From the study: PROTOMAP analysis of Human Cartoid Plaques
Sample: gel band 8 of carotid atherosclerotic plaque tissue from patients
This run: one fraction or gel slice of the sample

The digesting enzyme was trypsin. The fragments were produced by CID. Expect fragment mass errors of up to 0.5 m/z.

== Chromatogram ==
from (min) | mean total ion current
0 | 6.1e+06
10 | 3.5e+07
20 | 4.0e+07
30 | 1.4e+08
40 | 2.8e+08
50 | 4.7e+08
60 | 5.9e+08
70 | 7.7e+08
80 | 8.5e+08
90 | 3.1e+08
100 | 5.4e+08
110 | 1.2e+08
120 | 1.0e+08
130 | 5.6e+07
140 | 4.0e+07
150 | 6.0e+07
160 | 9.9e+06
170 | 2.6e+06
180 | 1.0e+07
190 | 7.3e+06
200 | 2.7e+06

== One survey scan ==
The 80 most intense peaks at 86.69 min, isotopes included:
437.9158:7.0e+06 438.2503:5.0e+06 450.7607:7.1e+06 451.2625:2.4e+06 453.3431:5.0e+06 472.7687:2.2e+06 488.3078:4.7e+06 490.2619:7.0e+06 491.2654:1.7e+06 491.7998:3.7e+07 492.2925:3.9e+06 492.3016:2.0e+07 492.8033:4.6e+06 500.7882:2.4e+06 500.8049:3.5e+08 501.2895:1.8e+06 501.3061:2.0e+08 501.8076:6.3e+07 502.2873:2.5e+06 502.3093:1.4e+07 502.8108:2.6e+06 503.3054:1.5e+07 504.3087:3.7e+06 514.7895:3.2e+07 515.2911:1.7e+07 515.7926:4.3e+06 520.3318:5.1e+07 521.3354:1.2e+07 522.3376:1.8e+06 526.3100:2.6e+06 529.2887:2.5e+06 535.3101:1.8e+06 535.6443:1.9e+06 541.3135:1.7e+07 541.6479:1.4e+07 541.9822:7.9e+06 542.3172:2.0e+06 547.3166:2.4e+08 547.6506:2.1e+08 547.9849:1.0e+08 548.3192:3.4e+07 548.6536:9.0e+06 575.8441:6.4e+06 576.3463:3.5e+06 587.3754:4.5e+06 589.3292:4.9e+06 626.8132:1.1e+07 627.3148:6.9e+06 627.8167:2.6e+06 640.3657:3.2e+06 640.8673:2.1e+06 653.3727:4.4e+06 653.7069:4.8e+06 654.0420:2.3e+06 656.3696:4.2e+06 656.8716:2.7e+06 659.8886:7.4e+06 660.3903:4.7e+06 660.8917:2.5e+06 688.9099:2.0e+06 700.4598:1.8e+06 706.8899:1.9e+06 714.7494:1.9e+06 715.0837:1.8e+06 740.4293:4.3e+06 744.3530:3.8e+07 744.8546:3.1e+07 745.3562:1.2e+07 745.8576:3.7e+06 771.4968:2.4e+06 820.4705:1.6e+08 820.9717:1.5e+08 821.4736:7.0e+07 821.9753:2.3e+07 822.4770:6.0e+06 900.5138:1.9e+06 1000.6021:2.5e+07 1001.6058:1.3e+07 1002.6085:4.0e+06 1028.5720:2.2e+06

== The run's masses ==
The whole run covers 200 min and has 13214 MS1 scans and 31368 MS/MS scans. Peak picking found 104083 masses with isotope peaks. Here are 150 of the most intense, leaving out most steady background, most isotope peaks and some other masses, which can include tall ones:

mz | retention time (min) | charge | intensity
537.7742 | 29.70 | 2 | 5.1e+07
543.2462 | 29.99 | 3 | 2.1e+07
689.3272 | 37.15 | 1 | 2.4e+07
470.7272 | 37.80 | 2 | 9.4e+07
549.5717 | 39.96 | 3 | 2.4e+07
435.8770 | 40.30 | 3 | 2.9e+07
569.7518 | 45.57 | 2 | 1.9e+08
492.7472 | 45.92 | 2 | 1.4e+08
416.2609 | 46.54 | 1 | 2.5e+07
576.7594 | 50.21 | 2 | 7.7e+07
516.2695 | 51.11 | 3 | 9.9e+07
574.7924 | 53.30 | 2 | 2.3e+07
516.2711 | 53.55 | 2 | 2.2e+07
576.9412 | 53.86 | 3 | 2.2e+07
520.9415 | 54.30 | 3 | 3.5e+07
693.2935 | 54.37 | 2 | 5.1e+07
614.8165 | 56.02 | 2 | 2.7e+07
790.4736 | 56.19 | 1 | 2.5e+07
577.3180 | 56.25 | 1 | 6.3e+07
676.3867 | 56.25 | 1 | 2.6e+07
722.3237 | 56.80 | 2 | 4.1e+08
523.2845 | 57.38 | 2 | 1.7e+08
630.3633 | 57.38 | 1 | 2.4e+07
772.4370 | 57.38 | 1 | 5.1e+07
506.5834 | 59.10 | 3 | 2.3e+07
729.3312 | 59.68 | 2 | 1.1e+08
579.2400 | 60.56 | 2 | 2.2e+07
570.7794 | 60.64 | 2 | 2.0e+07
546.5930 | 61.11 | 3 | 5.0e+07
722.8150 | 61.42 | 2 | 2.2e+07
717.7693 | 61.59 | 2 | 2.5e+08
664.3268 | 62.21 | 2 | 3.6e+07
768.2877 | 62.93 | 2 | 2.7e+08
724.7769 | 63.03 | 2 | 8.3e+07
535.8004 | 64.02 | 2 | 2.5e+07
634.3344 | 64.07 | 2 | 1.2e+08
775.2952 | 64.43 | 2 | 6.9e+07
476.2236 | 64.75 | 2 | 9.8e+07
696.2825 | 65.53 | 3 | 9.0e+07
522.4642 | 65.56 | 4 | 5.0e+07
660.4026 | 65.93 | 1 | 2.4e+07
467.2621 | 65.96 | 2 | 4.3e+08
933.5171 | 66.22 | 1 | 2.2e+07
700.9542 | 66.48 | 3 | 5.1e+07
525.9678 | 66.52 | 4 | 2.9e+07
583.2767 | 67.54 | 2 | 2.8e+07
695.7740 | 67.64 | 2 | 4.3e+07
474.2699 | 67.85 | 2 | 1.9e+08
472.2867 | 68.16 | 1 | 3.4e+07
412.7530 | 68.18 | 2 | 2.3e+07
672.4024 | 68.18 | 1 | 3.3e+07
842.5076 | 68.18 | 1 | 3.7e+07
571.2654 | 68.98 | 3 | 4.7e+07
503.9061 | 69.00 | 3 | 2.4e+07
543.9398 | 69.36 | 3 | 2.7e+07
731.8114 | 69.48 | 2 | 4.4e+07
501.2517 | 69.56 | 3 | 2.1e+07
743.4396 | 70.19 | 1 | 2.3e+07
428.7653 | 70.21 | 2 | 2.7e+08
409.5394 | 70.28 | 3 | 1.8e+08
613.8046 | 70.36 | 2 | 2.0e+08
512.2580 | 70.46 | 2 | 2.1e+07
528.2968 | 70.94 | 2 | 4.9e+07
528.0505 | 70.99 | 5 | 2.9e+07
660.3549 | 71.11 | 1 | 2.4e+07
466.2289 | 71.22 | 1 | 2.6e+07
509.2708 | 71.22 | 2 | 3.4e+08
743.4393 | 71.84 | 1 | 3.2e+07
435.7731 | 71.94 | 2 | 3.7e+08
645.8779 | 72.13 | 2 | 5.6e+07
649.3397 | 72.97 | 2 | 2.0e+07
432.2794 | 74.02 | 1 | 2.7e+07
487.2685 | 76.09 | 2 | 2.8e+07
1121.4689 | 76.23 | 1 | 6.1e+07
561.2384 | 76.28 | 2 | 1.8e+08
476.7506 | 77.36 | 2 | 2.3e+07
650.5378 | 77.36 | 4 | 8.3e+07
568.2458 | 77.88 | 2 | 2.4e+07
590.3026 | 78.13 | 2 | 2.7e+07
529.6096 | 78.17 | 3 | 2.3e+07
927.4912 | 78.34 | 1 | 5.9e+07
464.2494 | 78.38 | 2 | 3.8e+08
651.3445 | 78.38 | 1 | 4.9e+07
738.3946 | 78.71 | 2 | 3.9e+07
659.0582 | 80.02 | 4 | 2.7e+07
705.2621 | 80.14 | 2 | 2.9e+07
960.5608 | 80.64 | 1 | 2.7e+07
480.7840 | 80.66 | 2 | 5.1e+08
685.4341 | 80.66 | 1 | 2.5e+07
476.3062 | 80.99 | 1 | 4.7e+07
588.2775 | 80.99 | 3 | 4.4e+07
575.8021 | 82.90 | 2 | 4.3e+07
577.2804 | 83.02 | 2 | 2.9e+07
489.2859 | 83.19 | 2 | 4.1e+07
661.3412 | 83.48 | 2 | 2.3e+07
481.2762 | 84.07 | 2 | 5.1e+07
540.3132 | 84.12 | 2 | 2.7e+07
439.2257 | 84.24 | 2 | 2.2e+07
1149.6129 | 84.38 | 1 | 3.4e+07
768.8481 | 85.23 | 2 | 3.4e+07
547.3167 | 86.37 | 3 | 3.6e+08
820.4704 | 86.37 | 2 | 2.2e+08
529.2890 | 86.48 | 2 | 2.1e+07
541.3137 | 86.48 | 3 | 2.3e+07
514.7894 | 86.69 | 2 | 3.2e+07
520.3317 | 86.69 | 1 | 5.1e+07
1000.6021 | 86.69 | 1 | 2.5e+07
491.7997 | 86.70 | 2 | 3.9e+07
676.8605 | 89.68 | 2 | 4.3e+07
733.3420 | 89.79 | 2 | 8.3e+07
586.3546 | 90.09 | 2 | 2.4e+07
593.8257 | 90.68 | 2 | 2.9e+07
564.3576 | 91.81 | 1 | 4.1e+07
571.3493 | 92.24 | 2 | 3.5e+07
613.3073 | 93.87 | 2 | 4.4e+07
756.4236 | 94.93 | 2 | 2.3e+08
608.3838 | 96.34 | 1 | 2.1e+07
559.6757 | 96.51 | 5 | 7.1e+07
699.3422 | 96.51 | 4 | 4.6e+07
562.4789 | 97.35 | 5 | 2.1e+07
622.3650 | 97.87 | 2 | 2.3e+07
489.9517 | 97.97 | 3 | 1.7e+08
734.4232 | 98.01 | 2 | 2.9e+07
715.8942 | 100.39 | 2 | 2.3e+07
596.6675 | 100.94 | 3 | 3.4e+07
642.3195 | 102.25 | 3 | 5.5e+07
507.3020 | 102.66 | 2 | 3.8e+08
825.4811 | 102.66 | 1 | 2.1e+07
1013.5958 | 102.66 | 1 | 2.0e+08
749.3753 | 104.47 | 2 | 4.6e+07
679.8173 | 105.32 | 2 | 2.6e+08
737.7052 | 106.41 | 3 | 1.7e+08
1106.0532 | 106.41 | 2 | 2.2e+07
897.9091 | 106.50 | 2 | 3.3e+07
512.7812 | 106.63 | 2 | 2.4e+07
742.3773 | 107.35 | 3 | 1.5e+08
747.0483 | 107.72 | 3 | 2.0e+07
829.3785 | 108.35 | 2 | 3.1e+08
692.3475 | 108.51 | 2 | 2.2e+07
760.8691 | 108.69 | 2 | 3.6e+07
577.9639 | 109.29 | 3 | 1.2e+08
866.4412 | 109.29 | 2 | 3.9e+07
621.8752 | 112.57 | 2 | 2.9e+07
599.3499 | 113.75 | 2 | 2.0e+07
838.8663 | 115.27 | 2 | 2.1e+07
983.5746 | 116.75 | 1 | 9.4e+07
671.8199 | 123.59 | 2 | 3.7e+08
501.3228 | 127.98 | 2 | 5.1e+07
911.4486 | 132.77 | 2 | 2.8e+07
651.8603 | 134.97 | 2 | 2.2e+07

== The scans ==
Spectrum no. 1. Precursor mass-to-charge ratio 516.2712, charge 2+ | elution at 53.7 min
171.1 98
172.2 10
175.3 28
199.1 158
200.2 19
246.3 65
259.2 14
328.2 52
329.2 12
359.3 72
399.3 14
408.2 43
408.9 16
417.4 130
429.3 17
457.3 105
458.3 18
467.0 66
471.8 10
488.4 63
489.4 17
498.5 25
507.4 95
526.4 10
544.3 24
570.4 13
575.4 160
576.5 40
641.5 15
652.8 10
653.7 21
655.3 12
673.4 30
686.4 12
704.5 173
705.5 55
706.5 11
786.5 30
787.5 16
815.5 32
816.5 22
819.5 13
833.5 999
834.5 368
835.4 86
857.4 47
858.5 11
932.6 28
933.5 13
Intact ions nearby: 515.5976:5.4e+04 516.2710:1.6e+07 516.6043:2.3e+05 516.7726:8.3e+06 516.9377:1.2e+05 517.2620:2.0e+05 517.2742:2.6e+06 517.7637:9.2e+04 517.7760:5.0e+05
Match: VVEESELAR [high]
Annotated peaks: 171.1 = a2, 175.3 = y1, 199.1 = b2, 246.3 = y2, 328.2 = b3, 359.3 = y3, 417.4 = y7++, 457.3 = b4, 458.3 = b4 iso1, 467.0 = y8++, 488.4 = y4, 489.4 = y4 iso1, 507.4 = precursor-H2O++, 544.3 = b5, 575.4 = y5, 576.5 = y5 iso1, 673.4 = b6, 704.5 = y6, 705.5 = y6 iso1, 786.5 = b7, 787.5 = b7 iso1, 815.5 = y7-H2O, 833.5 = y7, 834.5 = y7 iso1, 857.4 = b8, 858.5 = b8 iso1, 932.6 = y8, 933.5 = y8 iso1

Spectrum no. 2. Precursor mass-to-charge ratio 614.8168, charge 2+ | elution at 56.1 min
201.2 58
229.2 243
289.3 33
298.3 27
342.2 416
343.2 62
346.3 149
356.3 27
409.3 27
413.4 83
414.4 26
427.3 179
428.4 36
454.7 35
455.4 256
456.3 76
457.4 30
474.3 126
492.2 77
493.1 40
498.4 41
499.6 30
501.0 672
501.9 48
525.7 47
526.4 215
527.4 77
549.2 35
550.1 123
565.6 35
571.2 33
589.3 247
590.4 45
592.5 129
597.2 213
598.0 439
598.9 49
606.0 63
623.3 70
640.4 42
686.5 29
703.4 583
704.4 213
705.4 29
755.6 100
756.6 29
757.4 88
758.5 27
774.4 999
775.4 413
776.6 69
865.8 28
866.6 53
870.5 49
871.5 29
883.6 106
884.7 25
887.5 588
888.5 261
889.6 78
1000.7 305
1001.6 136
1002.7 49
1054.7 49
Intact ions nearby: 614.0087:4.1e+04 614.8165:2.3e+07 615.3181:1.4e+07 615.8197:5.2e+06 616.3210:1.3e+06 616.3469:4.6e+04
Match: VEIIANDQGNR [medium]; else VEILANDQGNR [very low]
The I/L forms fit the peaks equally well.
Annotated peaks, taking the likeliest candidate: 201.2 = a2, 229.2 = b2, 289.3 = y2, 342.2 = b3, 346.3 = y3, 427.3 = a4, 455.4 = b4, 474.3 = y4, 498.4 = a5, 501.0 = y9++, 526.4 = b5, 527.4 = b5 iso1, 589.3 = y5, 590.4 = y5 iso1, 606.0 = precursor-H2O++, 640.4 = b6, 686.5 = y6-NH3, 703.4 = y6, 704.4 = y6 iso1, 755.6 = b7, 756.6 = b7 iso1, 757.4 = y7-NH3, 758.5 = y7-NH3 iso1, 774.4 = y7, 775.4 = y7 iso1, 870.5 = y8-NH3, 871.5 = y8-NH3 iso1, 883.6 = b8, 884.7 = b8 iso1, 887.5 = y8, 888.5 = y8 iso1, 1000.7 = y9, 1001.6 = y9 iso1, 1054.7 = b10

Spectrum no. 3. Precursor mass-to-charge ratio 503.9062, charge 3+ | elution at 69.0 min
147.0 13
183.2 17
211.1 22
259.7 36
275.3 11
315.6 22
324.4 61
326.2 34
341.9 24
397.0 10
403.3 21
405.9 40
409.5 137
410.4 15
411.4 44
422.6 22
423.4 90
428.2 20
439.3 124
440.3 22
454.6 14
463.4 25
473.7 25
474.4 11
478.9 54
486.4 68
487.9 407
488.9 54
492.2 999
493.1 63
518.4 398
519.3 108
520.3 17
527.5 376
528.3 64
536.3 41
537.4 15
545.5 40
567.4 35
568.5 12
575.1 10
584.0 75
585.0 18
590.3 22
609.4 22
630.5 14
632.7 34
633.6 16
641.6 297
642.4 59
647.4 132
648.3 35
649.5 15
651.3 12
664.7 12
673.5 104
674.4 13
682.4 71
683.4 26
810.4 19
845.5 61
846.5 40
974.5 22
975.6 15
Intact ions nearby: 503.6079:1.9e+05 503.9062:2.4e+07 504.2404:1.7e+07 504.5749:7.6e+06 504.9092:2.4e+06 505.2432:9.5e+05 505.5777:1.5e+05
Match: EVDLKDYEDQQK [high]
Annotated peaks: 211.1 = b2-H2O, 259.7 = y4++, 326.2 = b3-H2O, 403.3 = y3, 405.9 = y6++, 423.4 = b7-H2O++, 439.3 = b4-H2O, 440.3 = b4-H2O iso1, 463.4 = y7++, 487.9 = b8-H2O++, 518.4 = y4, 519.3 = y4 iso1, 527.5 = y8++, 584.0 = y9++, 641.6 = y10++, 647.4 = y5, 648.3 = y5 iso1, 673.5 = b11-H2O++, 810.4 = y6, 845.5 = b7-H2O, 846.5 = b7-H2O iso1, 974.5 = b8-H2O, 975.6 = b8-H2O iso1

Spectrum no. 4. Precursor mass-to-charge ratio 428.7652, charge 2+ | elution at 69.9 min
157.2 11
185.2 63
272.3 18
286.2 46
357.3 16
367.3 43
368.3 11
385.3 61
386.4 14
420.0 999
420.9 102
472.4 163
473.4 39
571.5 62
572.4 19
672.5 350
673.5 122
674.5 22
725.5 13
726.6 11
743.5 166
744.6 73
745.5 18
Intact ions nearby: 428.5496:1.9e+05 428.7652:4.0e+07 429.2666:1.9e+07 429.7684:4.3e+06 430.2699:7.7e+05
Match: VTIASLPR [medium]
Annotated peaks: 157.2 = y1-H2O, 272.3 = y2, 286.2 = a3, 420.0 = precursor-H2O++, 472.4 = y4 or b5

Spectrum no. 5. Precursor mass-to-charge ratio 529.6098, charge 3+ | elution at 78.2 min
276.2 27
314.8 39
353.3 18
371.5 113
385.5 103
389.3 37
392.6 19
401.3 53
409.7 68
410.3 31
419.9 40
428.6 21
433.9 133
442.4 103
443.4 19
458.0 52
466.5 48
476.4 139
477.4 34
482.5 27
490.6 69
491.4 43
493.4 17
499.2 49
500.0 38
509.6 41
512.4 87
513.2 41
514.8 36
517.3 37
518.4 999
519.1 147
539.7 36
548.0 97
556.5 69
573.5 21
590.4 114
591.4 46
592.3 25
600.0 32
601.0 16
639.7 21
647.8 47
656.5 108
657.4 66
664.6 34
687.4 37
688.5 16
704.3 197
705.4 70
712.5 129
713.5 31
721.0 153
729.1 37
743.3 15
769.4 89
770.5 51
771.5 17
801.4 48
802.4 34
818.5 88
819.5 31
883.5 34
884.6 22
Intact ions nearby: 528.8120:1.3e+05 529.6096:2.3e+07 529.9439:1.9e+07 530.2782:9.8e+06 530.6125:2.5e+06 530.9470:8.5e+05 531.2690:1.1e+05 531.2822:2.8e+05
Match: LEHLYLNNNSIEK [high]
Annotated peaks: 276.2 = y2, 385.5 = b6++, 389.3 = y3, 442.4 = b7++, 466.5 = y8++, 476.4 = y4, 477.4 = y4 iso1, 548.0 = y9++, 590.4 = y5, 591.4 = y5 iso1, 656.5 = b5 or b11++, 704.3 = y6, 705.4 = y6 iso1, 721.0 = b12++, 769.4 = b6, 770.5 = b6 iso1, 818.5 = y7, 819.5 = y7 iso1, 883.5 = b7, 884.6 = b7 iso1

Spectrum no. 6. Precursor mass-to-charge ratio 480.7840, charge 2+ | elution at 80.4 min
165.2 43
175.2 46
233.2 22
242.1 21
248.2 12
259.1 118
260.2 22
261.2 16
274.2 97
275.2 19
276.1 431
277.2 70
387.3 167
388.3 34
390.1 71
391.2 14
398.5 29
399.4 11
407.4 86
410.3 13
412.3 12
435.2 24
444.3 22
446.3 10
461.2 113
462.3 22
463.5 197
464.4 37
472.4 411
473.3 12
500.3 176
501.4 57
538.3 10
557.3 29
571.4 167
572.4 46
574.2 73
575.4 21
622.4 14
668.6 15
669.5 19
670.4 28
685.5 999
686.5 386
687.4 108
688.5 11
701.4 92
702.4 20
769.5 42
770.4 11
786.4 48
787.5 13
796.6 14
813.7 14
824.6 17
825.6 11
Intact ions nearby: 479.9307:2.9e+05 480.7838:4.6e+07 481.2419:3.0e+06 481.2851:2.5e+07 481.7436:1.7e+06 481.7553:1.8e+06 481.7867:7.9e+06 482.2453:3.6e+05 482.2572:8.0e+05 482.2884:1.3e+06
Match: FQNALLVR [low]; else FQNALIVR [low]
The I/L forms fit the peaks equally well.
Annotated peaks, taking the likeliest candidate: 175.2 = y1, 259.1 = b2-NH3, 274.2 = y2, 276.1 = b2, 387.3 = y3, 388.3 = y3 iso1, 390.1 = b3, 391.2 = b3 iso1, 407.4 = y7++, 461.2 = b4, 462.3 = b4 iso1, 500.3 = y4, 501.4 = y4 iso1, 557.3 = b5-NH3, 571.4 = y5, 572.4 = y5 iso1, 574.2 = b5, 670.4 = b6-NH3, 685.5 = y6, 686.5 = y6 iso1, 687.4 = b6, 688.5 = b6 iso1, 769.5 = b7-NH3, 770.4 = b7-NH3 iso1, 786.4 = b7, 787.5 = b7 iso1

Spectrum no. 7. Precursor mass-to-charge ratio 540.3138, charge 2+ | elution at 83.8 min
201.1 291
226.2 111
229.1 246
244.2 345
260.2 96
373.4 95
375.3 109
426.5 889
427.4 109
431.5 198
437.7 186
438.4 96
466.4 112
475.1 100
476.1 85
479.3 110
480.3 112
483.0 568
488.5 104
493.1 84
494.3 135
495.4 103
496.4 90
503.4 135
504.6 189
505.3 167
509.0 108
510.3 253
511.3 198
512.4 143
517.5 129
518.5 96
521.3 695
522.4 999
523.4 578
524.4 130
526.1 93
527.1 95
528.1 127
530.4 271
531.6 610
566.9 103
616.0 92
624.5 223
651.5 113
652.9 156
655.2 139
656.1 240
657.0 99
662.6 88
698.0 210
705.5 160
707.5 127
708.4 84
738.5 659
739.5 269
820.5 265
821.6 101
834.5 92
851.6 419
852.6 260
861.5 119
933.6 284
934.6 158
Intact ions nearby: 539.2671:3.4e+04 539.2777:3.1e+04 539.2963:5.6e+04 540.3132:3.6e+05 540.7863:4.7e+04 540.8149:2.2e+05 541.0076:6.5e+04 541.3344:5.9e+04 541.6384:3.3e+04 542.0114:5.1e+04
Match: DLLNNHILK [high]
Annotated peaks: 201.1 = a2, 229.1 = b2, 260.2 = y2, 373.4 = y3, 426.5 = y7++, 483.0 = y8++, 510.3 = y4, 531.6 = precursor-H2O++, 624.5 = y5, 738.5 = y6, 739.5 = y6 iso1, 820.5 = b7, 821.6 = b7 iso1, 834.5 = y7-NH3, 851.6 = y7, 852.6 = y7 iso1, 933.6 = b8, 934.6 = b8 iso1

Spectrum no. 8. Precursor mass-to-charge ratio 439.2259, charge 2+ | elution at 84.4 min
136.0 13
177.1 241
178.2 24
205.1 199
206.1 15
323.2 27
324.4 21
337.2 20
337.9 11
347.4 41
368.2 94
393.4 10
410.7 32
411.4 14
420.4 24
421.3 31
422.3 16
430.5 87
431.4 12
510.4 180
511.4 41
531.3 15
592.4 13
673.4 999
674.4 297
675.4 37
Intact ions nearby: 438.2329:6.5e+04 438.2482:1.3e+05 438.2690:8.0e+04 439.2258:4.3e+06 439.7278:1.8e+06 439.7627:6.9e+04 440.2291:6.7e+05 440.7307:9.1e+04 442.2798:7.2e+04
Match: GFYYSLK [high]
Annotated peaks: 177.1 = a2, 205.1 = b2, 337.2 = y5++, 347.4 = y3, 368.2 = b3, 410.7 = y6++, 430.5 = precursor-H2O++, 510.4 = y4, 511.4 = y4 iso1, 531.3 = b4, 673.4 = y5, 674.4 = y5 iso1

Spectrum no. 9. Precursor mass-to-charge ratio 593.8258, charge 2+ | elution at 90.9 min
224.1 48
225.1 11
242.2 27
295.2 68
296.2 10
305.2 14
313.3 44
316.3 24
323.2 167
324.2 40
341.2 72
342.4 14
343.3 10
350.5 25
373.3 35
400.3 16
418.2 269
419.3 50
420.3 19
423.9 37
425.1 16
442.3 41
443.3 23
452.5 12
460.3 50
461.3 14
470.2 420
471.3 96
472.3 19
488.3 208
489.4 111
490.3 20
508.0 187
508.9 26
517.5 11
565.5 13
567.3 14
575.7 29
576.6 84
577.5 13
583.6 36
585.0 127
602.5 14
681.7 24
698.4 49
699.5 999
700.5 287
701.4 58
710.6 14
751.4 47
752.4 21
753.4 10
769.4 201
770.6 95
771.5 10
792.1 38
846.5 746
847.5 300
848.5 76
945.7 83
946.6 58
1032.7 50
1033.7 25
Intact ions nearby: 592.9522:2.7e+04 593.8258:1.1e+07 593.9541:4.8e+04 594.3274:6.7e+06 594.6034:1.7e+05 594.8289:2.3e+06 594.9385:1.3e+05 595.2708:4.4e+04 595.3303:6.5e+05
Match: GPSVFPLAPSSK [high]
Annotated peaks: 224.1 = b3-H2O, 242.2 = b3, 313.3 = a4, 323.2 = b4-H2O, 341.2 = b4, 418.2 = y4, 419.3 = y4 iso1, 423.9 = y8++, 460.3 = a5, 470.2 = b5-H2O, 488.3 = b5, 489.4 = y5, 490.3 = y5 iso1, 508.0 = y10-H2O++, 585.0 = precursor-H2O++, 698.4 = b7, 699.5 = y7, 700.5 = y7 iso1, 751.4 = b8-H2O, 752.4 = b8-H2O iso1, 769.4 = b8, 770.6 = b8 iso1, 846.5 = y8, 847.5 = y8 iso1, 945.7 = y9, 946.6 = y9 iso1, 1032.7 = y10, 1033.7 = y10 iso1

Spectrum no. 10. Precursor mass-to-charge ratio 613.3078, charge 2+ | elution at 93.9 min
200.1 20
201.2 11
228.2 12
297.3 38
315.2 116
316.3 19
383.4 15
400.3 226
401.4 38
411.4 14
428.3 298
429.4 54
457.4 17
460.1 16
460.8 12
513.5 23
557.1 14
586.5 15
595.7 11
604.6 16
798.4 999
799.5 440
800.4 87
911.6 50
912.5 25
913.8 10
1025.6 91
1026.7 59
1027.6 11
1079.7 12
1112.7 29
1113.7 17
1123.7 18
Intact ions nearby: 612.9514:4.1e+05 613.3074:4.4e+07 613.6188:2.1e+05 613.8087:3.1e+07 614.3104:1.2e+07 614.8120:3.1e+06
Match: ISNIPDEYFK [high]
Annotated peaks: 297.3 = b3-H2O, 315.2 = b3, 428.3 = b4, 429.4 = b4 iso1, 457.4 = y3, 513.5 = y8++, 798.4 = y6, 799.5 = y6 iso1, 911.6 = y7, 912.5 = y7 iso1, 1025.6 = y8, 1026.7 = y8 iso1, 1079.7 = b9, 1112.7 = y9, 1113.7 = y9 iso1

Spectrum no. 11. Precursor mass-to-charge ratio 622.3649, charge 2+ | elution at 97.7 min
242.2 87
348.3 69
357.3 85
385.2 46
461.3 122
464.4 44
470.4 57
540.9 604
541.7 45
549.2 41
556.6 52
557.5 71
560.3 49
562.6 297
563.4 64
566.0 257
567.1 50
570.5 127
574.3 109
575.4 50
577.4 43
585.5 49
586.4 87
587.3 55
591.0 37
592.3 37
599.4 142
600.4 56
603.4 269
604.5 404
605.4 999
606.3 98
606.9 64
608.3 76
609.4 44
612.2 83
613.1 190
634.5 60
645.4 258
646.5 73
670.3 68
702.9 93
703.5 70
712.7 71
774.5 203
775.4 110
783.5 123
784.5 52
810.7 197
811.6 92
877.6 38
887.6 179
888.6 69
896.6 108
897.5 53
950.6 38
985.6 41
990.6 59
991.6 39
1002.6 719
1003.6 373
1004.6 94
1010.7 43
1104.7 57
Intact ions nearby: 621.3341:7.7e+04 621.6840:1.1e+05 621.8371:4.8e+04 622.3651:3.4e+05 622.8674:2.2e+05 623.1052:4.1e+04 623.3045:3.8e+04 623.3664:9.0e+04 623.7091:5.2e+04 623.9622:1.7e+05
Match: LKDLEALLNSK [high]
Annotated peaks: 242.2 = b2, 348.3 = y3, 357.3 = b3, 461.3 = y4, 470.4 = b4, 566.0 = y10++, 574.3 = y5, 575.4 = y5 iso1, 599.4 = b5, 600.4 = b5 iso1, 645.4 = y6, 646.5 = y6 iso1, 670.3 = b6, 774.5 = y7, 775.4 = y7 iso1, 783.5 = b7, 784.5 = b7 iso1, 887.6 = y8, 888.6 = y8 iso1, 896.6 = b8, 897.5 = b8 iso1, 985.6 = y9-NH3, 1002.6 = y9, 1003.6 = y9 iso1, 1010.7 = b9

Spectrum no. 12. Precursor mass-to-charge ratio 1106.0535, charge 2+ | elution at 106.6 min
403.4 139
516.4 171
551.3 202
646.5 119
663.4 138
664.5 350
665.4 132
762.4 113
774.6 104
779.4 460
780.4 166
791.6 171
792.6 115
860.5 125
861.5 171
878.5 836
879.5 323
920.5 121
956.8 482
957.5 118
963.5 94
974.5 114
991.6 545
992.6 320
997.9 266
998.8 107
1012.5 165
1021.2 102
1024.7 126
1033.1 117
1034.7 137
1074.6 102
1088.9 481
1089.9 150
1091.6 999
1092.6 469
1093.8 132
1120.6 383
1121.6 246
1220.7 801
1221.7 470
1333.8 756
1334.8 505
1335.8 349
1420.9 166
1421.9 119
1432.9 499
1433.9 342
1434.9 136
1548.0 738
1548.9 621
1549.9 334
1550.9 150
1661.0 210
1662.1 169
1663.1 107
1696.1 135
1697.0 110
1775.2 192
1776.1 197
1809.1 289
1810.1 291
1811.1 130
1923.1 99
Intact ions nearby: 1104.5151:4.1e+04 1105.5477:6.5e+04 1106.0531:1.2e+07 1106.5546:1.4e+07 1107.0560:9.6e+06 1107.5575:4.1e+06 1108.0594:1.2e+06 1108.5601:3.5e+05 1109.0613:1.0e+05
Match: LGEHNIDVLEGNEQFINAAK [high]
Annotated peaks: 403.4 = y4, 516.4 = y5, 551.3 = b5, 646.5 = y6-NH3 or b6-H2O, 663.4 = y6, 664.5 = b6, 665.4 = b6 iso1, 762.4 = b7-NH3, 774.6 = y14++, 779.4 = b7, 780.4 = b7 iso1, 791.6 = y7, 860.5 = b8-H2O, 861.5 = b8-NH3, 878.5 = b8, 879.5 = b8 iso1, 920.5 = y8, 956.8 = y17++, 974.5 = b9-NH3, 991.6 = b9, 992.6 = b9 iso1, 1021.2 = y18++, 1033.1 = b19++, 1034.7 = y9, 1074.6 = y10-NH3, 1091.6 = y10, 1092.6 = y10 iso1, 1120.6 = b10, 1121.6 = b10 iso1, 1220.7 = y11, 1221.7 = y11 iso1, 1333.8 = y12, 1334.8 = y12 iso1, 1420.9 = b13, 1421.9 = b13 iso1, 1432.9 = y13, 1433.9 = y13 iso1, 1548.0 = y14, 1548.9 = y14 iso1, 1661.0 = y15, 1662.1 = y15 iso1, 1775.2 = y16, 1776.1 = y16 iso1, 1809.1 = b16, 1810.1 = b16 iso1, 1923.1 = b17

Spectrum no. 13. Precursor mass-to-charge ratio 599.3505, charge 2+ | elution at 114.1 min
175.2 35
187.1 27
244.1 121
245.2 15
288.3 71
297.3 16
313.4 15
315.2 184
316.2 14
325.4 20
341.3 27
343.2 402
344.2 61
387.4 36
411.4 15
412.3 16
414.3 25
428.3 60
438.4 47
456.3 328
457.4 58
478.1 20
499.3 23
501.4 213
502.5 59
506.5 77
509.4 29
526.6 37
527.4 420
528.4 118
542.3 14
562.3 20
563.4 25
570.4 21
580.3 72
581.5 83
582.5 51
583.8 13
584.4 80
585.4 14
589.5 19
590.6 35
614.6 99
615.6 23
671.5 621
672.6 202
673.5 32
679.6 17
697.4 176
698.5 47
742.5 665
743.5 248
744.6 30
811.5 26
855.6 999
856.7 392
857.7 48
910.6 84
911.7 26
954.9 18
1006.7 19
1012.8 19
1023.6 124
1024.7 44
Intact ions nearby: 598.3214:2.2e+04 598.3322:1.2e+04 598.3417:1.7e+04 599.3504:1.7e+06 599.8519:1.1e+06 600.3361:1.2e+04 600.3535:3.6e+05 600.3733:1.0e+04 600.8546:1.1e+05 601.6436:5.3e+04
Match: DAGVIAGLNVLR [high]
Annotated peaks: 175.2 = y1, 187.1 = b2, 244.1 = b3, 288.3 = y2, 315.2 = a4, 325.4 = b4-H2O, 343.2 = b4, 387.4 = y3, 428.3 = a5, 438.4 = b5-H2O, 456.3 = b5, 457.4 = b5 iso1, 499.3 = a6, 501.4 = y4, 502.5 = y4 iso1, 506.5 = y10++, 509.4 = b6-H2O, 527.4 = b6, 528.4 = b6 iso1, 584.4 = b7, 585.4 = b7 iso1, 590.6 = precursor-H2O++, 614.6 = y5, 615.6 = y5 iso1, 671.5 = y6, 672.6 = y6 iso1, 697.4 = b8, 698.5 = b8 iso1, 742.5 = y7, 743.5 = y7 iso1, 811.5 = b9, 855.6 = y8, 856.7 = y8 iso1, 910.6 = b10, 911.7 = b10 iso1, 1023.6 = b11, 1024.7 = b11 iso1

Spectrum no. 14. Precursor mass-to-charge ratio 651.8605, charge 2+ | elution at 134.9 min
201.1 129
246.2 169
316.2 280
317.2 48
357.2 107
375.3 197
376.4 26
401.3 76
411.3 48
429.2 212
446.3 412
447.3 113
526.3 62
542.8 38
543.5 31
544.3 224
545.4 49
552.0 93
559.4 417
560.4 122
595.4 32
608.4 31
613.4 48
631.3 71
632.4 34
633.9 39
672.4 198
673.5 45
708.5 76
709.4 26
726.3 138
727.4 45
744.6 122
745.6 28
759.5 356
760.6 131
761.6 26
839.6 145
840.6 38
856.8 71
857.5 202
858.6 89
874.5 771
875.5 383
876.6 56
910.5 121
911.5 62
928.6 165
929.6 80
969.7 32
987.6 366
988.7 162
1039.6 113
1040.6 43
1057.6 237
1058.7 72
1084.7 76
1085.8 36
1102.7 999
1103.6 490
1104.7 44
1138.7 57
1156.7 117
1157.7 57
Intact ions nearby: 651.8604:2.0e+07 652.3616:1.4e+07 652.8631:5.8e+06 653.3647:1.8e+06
Match: SLDLDSIIAEVK [high]
Annotated peaks: 201.1 = b2, 246.2 = y2, 316.2 = b3, 357.2 = y3-H2O, 375.3 = y3, 376.4 = y3 iso1, 401.3 = a4, 411.3 = b4-H2O, 429.2 = b4, 446.3 = y4, 447.3 = y4 iso1, 526.3 = b5-H2O, 544.3 = b5, 545.4 = b5 iso1, 552.0 = y10++, 559.4 = y5, 560.4 = y5 iso1, 608.4 = y11++, 613.4 = b6-H2O, 631.3 = b6, 632.4 = b6 iso1, 672.4 = y6, 673.5 = y6 iso1, 726.3 = b7-H2O, 727.4 = b7-H2O iso1, 759.5 = y7, 760.6 = y7 iso1, 839.6 = b8-H2O, 840.6 = b8-H2O iso1, 857.5 = b8, 858.6 = b8 iso1, 874.5 = y8, 875.5 = y8 iso1, 910.5 = b9-H2O, 928.6 = b9, 929.6 = b9 iso1, 969.7 = y9-H2O, 987.6 = y9, 988.7 = y9 iso1, 1039.6 = b10-H2O, 1040.6 = b10-H2O iso1, 1057.6 = b10, 1058.7 = b10 iso1, 1084.7 = y10-H2O, 1085.8 = y10-H2O iso1, 1102.7 = y10, 1103.6 = y10 iso1, 1138.7 = b11-H2O, 1156.7 = b11, 1157.7 = b11 iso1

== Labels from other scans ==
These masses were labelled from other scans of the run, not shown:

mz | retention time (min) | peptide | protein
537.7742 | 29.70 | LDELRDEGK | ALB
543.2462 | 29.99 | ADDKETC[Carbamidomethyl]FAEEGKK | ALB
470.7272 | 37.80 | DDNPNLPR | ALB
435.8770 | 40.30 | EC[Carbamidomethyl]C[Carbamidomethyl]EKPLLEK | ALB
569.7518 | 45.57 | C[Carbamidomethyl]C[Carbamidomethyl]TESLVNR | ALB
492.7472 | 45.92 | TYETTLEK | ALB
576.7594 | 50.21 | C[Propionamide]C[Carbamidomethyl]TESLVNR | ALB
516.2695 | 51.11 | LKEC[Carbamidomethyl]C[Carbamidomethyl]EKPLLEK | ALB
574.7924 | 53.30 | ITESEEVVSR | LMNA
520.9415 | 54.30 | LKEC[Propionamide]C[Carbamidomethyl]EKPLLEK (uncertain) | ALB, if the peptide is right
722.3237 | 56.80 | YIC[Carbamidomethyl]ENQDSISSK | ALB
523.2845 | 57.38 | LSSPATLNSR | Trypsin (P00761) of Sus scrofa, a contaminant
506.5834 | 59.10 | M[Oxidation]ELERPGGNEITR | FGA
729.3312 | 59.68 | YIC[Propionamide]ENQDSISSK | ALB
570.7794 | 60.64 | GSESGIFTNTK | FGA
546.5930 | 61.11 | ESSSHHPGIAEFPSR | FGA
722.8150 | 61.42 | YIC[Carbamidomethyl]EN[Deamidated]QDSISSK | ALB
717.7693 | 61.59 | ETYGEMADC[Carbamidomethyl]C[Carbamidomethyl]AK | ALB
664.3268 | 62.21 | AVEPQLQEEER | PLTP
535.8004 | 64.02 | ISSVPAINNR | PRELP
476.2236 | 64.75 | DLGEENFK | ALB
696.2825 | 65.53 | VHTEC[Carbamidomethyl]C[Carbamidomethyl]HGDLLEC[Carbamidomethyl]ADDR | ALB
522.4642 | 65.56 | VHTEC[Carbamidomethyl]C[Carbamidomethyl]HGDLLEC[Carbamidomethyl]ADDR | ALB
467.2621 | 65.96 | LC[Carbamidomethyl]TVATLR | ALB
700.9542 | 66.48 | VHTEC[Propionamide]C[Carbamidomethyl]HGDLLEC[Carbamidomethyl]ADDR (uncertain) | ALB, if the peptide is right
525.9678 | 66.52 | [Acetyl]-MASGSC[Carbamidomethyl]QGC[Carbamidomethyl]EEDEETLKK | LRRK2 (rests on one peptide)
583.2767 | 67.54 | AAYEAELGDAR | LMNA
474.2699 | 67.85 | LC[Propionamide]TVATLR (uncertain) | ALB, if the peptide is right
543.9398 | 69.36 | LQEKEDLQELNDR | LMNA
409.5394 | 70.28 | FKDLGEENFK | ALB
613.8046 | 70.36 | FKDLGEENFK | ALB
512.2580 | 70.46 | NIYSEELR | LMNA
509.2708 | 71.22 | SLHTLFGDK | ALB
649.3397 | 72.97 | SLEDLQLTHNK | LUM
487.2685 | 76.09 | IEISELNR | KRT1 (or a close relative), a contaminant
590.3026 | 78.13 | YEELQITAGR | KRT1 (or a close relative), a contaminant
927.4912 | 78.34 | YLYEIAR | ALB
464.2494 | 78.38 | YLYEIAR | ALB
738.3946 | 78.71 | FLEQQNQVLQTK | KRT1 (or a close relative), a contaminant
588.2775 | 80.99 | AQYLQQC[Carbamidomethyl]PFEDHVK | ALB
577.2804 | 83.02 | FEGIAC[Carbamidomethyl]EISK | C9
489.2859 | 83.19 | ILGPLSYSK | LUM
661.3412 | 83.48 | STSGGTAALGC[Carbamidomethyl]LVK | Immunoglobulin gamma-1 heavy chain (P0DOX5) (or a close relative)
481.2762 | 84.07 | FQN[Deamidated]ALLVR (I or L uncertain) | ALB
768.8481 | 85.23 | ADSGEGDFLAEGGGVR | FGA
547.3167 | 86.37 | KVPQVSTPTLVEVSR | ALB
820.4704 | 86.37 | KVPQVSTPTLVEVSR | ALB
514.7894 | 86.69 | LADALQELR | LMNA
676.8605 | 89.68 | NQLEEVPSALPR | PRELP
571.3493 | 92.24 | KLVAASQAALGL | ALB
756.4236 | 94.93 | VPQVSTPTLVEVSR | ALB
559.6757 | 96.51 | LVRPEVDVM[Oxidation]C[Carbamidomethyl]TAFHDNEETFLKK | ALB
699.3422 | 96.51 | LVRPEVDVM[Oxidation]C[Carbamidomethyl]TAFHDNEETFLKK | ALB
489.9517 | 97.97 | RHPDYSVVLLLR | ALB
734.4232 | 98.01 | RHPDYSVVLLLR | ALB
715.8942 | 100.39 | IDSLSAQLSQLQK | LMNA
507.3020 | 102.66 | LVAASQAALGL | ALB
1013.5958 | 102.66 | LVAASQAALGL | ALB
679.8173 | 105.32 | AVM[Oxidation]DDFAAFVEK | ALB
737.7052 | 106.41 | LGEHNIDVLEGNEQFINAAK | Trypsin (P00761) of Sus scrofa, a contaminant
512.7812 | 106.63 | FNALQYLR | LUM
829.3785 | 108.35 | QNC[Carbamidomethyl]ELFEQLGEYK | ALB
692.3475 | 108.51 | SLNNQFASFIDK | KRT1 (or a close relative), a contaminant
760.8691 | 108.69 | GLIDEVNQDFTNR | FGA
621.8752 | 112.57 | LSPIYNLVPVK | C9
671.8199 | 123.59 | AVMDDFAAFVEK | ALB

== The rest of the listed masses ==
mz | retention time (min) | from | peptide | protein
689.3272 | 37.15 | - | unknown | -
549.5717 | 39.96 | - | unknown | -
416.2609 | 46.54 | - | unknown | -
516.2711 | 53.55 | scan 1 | VVEESELAR | C9
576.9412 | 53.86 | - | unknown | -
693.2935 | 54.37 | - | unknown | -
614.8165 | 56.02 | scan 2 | VEIIANDQGNR (I or L uncertain) | HSPA8 (or a close relative)
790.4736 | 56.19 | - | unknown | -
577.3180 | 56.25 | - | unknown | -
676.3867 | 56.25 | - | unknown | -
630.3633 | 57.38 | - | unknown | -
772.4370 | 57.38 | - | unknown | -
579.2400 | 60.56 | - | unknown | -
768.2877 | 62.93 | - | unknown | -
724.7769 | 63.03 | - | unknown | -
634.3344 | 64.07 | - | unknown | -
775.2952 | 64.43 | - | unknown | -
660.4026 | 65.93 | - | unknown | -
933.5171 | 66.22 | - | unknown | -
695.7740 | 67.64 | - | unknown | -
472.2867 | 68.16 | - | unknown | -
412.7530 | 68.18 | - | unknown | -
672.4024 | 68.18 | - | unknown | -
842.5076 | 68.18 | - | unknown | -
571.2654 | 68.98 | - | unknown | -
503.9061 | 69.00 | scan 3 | EVDLKDYEDQQK | FGA
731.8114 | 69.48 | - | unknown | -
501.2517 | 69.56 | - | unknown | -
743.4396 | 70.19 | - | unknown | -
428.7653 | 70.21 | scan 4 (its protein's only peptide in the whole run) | VTIASLPR (uncertain) | IRAG2, if the peptide is right (rests on one peptide)
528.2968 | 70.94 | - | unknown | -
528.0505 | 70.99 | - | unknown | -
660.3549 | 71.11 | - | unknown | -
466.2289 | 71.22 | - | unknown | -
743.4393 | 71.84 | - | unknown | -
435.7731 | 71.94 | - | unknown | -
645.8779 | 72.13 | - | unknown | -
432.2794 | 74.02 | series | probably an ethoxylated polymer, one of a series with steps of C2H4O | -
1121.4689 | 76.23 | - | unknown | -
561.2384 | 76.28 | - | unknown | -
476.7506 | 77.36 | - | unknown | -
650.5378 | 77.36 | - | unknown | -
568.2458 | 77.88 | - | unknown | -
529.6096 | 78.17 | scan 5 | LEHLYLNNNSIEK | PRELP
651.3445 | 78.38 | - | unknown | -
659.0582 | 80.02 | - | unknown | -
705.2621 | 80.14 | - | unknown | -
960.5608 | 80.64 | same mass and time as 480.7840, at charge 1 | FQNALLVR (I or L uncertain) | ALB
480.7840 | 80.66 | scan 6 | FQNALLVR (I or L uncertain) | ALB
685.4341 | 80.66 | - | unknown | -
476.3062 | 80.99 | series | probably an ethoxylated polymer, one of a series with steps of C2H4O | -
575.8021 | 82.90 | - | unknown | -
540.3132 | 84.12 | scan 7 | DLLNNHILK | TGFBI
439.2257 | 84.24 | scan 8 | GFYYSLK | MFAP4
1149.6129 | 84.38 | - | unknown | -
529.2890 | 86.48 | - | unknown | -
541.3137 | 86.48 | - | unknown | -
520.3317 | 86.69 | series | probably an ethoxylated polymer, one of a series with steps of C2H4O | -
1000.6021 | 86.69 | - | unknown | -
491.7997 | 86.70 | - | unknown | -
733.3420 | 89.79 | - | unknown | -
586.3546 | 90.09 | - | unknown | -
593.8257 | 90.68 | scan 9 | GPSVFPLAPSSK | Immunoglobulin gamma-1 heavy chain (P0DOX5) (or a close relative)
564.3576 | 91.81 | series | probably an ethoxylated polymer, one of a series with steps of C2H4O | -
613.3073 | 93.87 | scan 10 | ISNIPDEYFK | LUM
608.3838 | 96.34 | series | probably an ethoxylated polymer, one of a series with steps of C2H4O | -
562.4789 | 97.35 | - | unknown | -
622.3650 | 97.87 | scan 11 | LKDLEALLNSK | LMNA
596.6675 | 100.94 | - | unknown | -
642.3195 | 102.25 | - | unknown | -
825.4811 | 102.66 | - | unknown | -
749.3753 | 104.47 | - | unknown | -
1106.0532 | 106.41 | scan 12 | LGEHNIDVLEGNEQFINAAK | Trypsin (P00761) of Sus scrofa, a contaminant
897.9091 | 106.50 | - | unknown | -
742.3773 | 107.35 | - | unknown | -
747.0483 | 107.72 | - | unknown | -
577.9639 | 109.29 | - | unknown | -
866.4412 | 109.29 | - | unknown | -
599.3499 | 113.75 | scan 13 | DAGVIAGLNVLR | HSPA1A (or a close relative)
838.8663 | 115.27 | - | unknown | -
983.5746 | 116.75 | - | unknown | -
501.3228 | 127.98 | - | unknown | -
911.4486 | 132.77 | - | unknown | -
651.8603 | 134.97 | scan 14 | SLDLDSIIAEVK | KRT1 (or a close relative), a contaminant

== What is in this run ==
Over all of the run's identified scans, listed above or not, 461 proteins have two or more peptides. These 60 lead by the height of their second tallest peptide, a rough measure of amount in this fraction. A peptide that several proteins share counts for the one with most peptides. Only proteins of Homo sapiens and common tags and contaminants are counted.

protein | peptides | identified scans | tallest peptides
Albumin (ALB, P02768) | 99 | 1278 | 8.3e+08 5.1e+08 4.3e+08
Trypsin (P00761, Sus scrofa), a common contaminant | 15 | 74 | 5.1e+08 1.7e+08 1.7e+08
Lumican (LUM, P51884) | 12 | 80 | 4.4e+07 4.1e+07 3.4e+07
Fibrinogen alpha chain (FGA, P02671) | 30 | 190 | 5.0e+07 3.6e+07 3.4e+07
Prelamin-A/C (LMNA, P02545) | 54 | 223 | 3.2e+07 3.0e+07 2.8e+07
Complement component C9 (C9, P02748) | 25 | 85 | 2.9e+07 2.9e+07 2.9e+07
Keratin, type II cytoskeletal 1 (KRT1, P04264), a common contaminant | 45 | 159 | 3.9e+07 2.8e+07 2.7e+07
Heat shock cognate 71 kDa protein (HSPA8, P11142) | 32 | 149 | 4.3e+07 2.7e+07 1.9e+07
Prolargin (PRELP, P51888) | 12 | 77 | 4.3e+07 2.5e+07 2.3e+07
Immunoglobulin gamma-1 heavy chain (P0DOX5) | 18 | 83 | 2.9e+07 2.3e+07 2.2e+07
Heat shock 70 kDa protein 1A (HSPA1A, P0DMV8) | 25 | 116 | 2.7e+07 2.0e+07 1.9e+07
Vitronectin (VTN, P04004) | 15 | 60 | 2.1e+07 2.0e+07 7.5e+06
Transforming growth factor-beta-induced protein ig-h3 (TGFBI, Q15582) | 25 | 146 | 2.7e+07 1.9e+07 1.7e+07
Plastin-2 (LCP1, P13796) | 35 | 125 | 1.3e+07 1.3e+07 1.1e+07
Periostin (POSTN, Q15063) | 25 | 102 | 1.6e+07 1.1e+07 7.1e+06
Complement component C8 alpha chain (C8A, P07357) | 19 | 82 | 1.5e+07 1.1e+07 7.1e+06
Versican core protein (VCAN, P13611) | 13 | 34 | 1.6e+07 1.1e+07 1.0e+07
Histone H4 (H4C1, P62805) | 8 | 22 | 1.4e+07 9.1e+06 5.3e+06
Actin, cytoplasmic 2 (ACTG1, P63261) | 16 | 46 | 9.7e+06 8.4e+06 4.6e+06
EH domain-containing protein 2 (EHD2, Q9NZN4) | 25 | 86 | 1.4e+07 8.2e+06 8.1e+06
Annexin A6 (ANXA6, P08133) | 38 | 113 | 8.7e+06 8.1e+06 6.8e+06
Hemoglobin subunit beta (HBB, P68871) | 11 | 22 | 8.9e+06 8.0e+06 6.7e+06
Keratin, type I cytoskeletal 10 (KRT10, P13645), a common contaminant | 33 | 88 | 1.1e+07 7.5e+06 6.2e+06
Complement component C8 beta chain (C8B, P07358) | 21 | 70 | 1.0e+07 6.8e+06 5.7e+06
Phospholipid transfer protein (PLTP, P55058) | 14 | 49 | 3.6e+07 6.8e+06 6.1e+06
Apolipoprotein A-I (APOA1, P02647) | 18 | 77 | 1.1e+07 6.7e+06 5.5e+06
Alpha-1B-glycoprotein (A1BG, P04217) | 8 | 16 | 9.3e+06 6.6e+06 5.3e+06
Plastin-3 (PLS3, P13797) | 22 | 76 | 7.3e+06 6.3e+06 6.2e+06
Lamin-B1 (LMNB1, P20700) | 36 | 65 | 6.9e+06 6.3e+06 6.2e+06
Heterogeneous nuclear ribonucleoprotein Q (SYNCRIP, O60506) | 18 | 47 | 8.5e+06 6.1e+06 5.2e+06
Keratin, type I cytoskeletal 9 (KRT9, P35527), a common contaminant | 26 | 78 | 8.7e+06 6.0e+06 5.9e+06
Hemopexin (HPX, P02790) | 14 | 36 | 1.3e+07 6.0e+06 4.9e+06
Keratin, type II cytoskeletal 2 epidermal (KRT2, P35908), a common contaminant | 31 | 72 | 5.9e+06 5.9e+06 5.6e+06
Histone H3.3 (H3-3A, P84243) (or a close relative) | 4 | 11 | 1.5e+07 5.7e+06 4.4e+06
Deoxynucleoside triphosphate triphosphohydrolase SAMHD1 (SAMHD1, Q9Y3Z3) | 35 | 76 | 6.7e+06 5.6e+06 4.6e+06
Alpha-1-antitrypsin (SERPINA1, P01009) | 16 | 34 | 6.3e+06 5.4e+06 3.3e+06
Serum amyloid P-component (APCS, P02743) | 5 | 9 | 6.3e+06 5.4e+06 4.5e+06
Complement C3 (C3, P01024) | 45 | 118 | 6.0e+06 5.2e+06 4.1e+06
Clusterin (CLU, P10909) | 15 | 41 | 1.2e+07 5.0e+06 4.4e+06
Immunoglobulin heavy constant alpha 1 (IGHA1, P01876) | 9 | 38 | 6.4e+06 4.6e+06 3.4e+06
Sorting nexin-2 (SNX2, O60749) | 15 | 30 | 4.7e+06 4.4e+06 2.1e+06
Galectin-3-binding protein (LGALS3BP, Q08380) | 7 | 19 | 5.6e+06 4.4e+06 3.5e+06
Myristoylated alanine-rich C-kinase substrate (MARCKS, P29966) | 6 | 18 | 4.5e+06 4.4e+06 2.3e+06
Fibromodulin (FMOD, Q06828) | 5 | 15 | 5.0e+06 4.3e+06 1.9e+06
Transketolase (TKT, P29401) | 20 | 48 | 5.2e+06 4.1e+06 3.8e+06
Alpha-1-antichymotrypsin (SERPINA3, P01011) | 12 | 23 | 5.3e+06 4.1e+06 3.0e+06
EGF-containing fibulin-like extracellular matrix protein 1 (EFEMP1, Q12805) | 14 | 46 | 9.7e+06 3.9e+06 3.7e+06
Lamin-B2 (LMNB2, Q03252) | 21 | 42 | 4.1e+06 3.9e+06 3.5e+06
Fibronectin (FN1, P02751) | 41 | 95 | 4.0e+06 3.7e+06 3.0e+06
Actin, aortic smooth muscle (ACTA2, P62736) (or a close relative) | 6 | 11 | 5.3e+06 3.7e+06 1.9e+06
Plasminogen (PLG, P00747) | 22 | 51 | 4.9e+06 3.6e+06 2.4e+06
Biglycan (BGN, P21810) | 10 | 22 | 1.6e+07 3.6e+06 2.9e+06
Complement C5 (C5, P01031) | 29 | 49 | 4.7e+06 3.5e+06 1.9e+06
Plasma protease C1 inhibitor (SERPING1, P05155) | 12 | 35 | 3.9e+06 3.5e+06 3.1e+06
Histone H2A type 1-D (H2AC7, P20671) (or a close relative) | 4 | 6 | 5.3e+06 3.5e+06 2.4e+05
Very long-chain specific acyl-CoA dehydrogenase, mitochondrial (ACADVL, P49748) | 24 | 40 | 4.7e+06 3.3e+06 2.3e+06
Fibrinogen gamma chain (FGG, P02679) | 11 | 25 | 5.1e+06 3.3e+06 2.6e+06
V-type proton ATPase catalytic subunit A (ATP6V1A, P38606) | 24 | 49 | 3.4e+06 3.1e+06 2.6e+06
Sorbin and SH3 domain-containing protein 2 (SORBS2, O94875) | 20 | 43 | 4.1e+06 3.1e+06 1.7e+06
Dihydropyrimidinase-related protein 2 (DPYSL2, Q16555) | 17 | 38 | 3.8e+06 3.1e+06 2.6e+06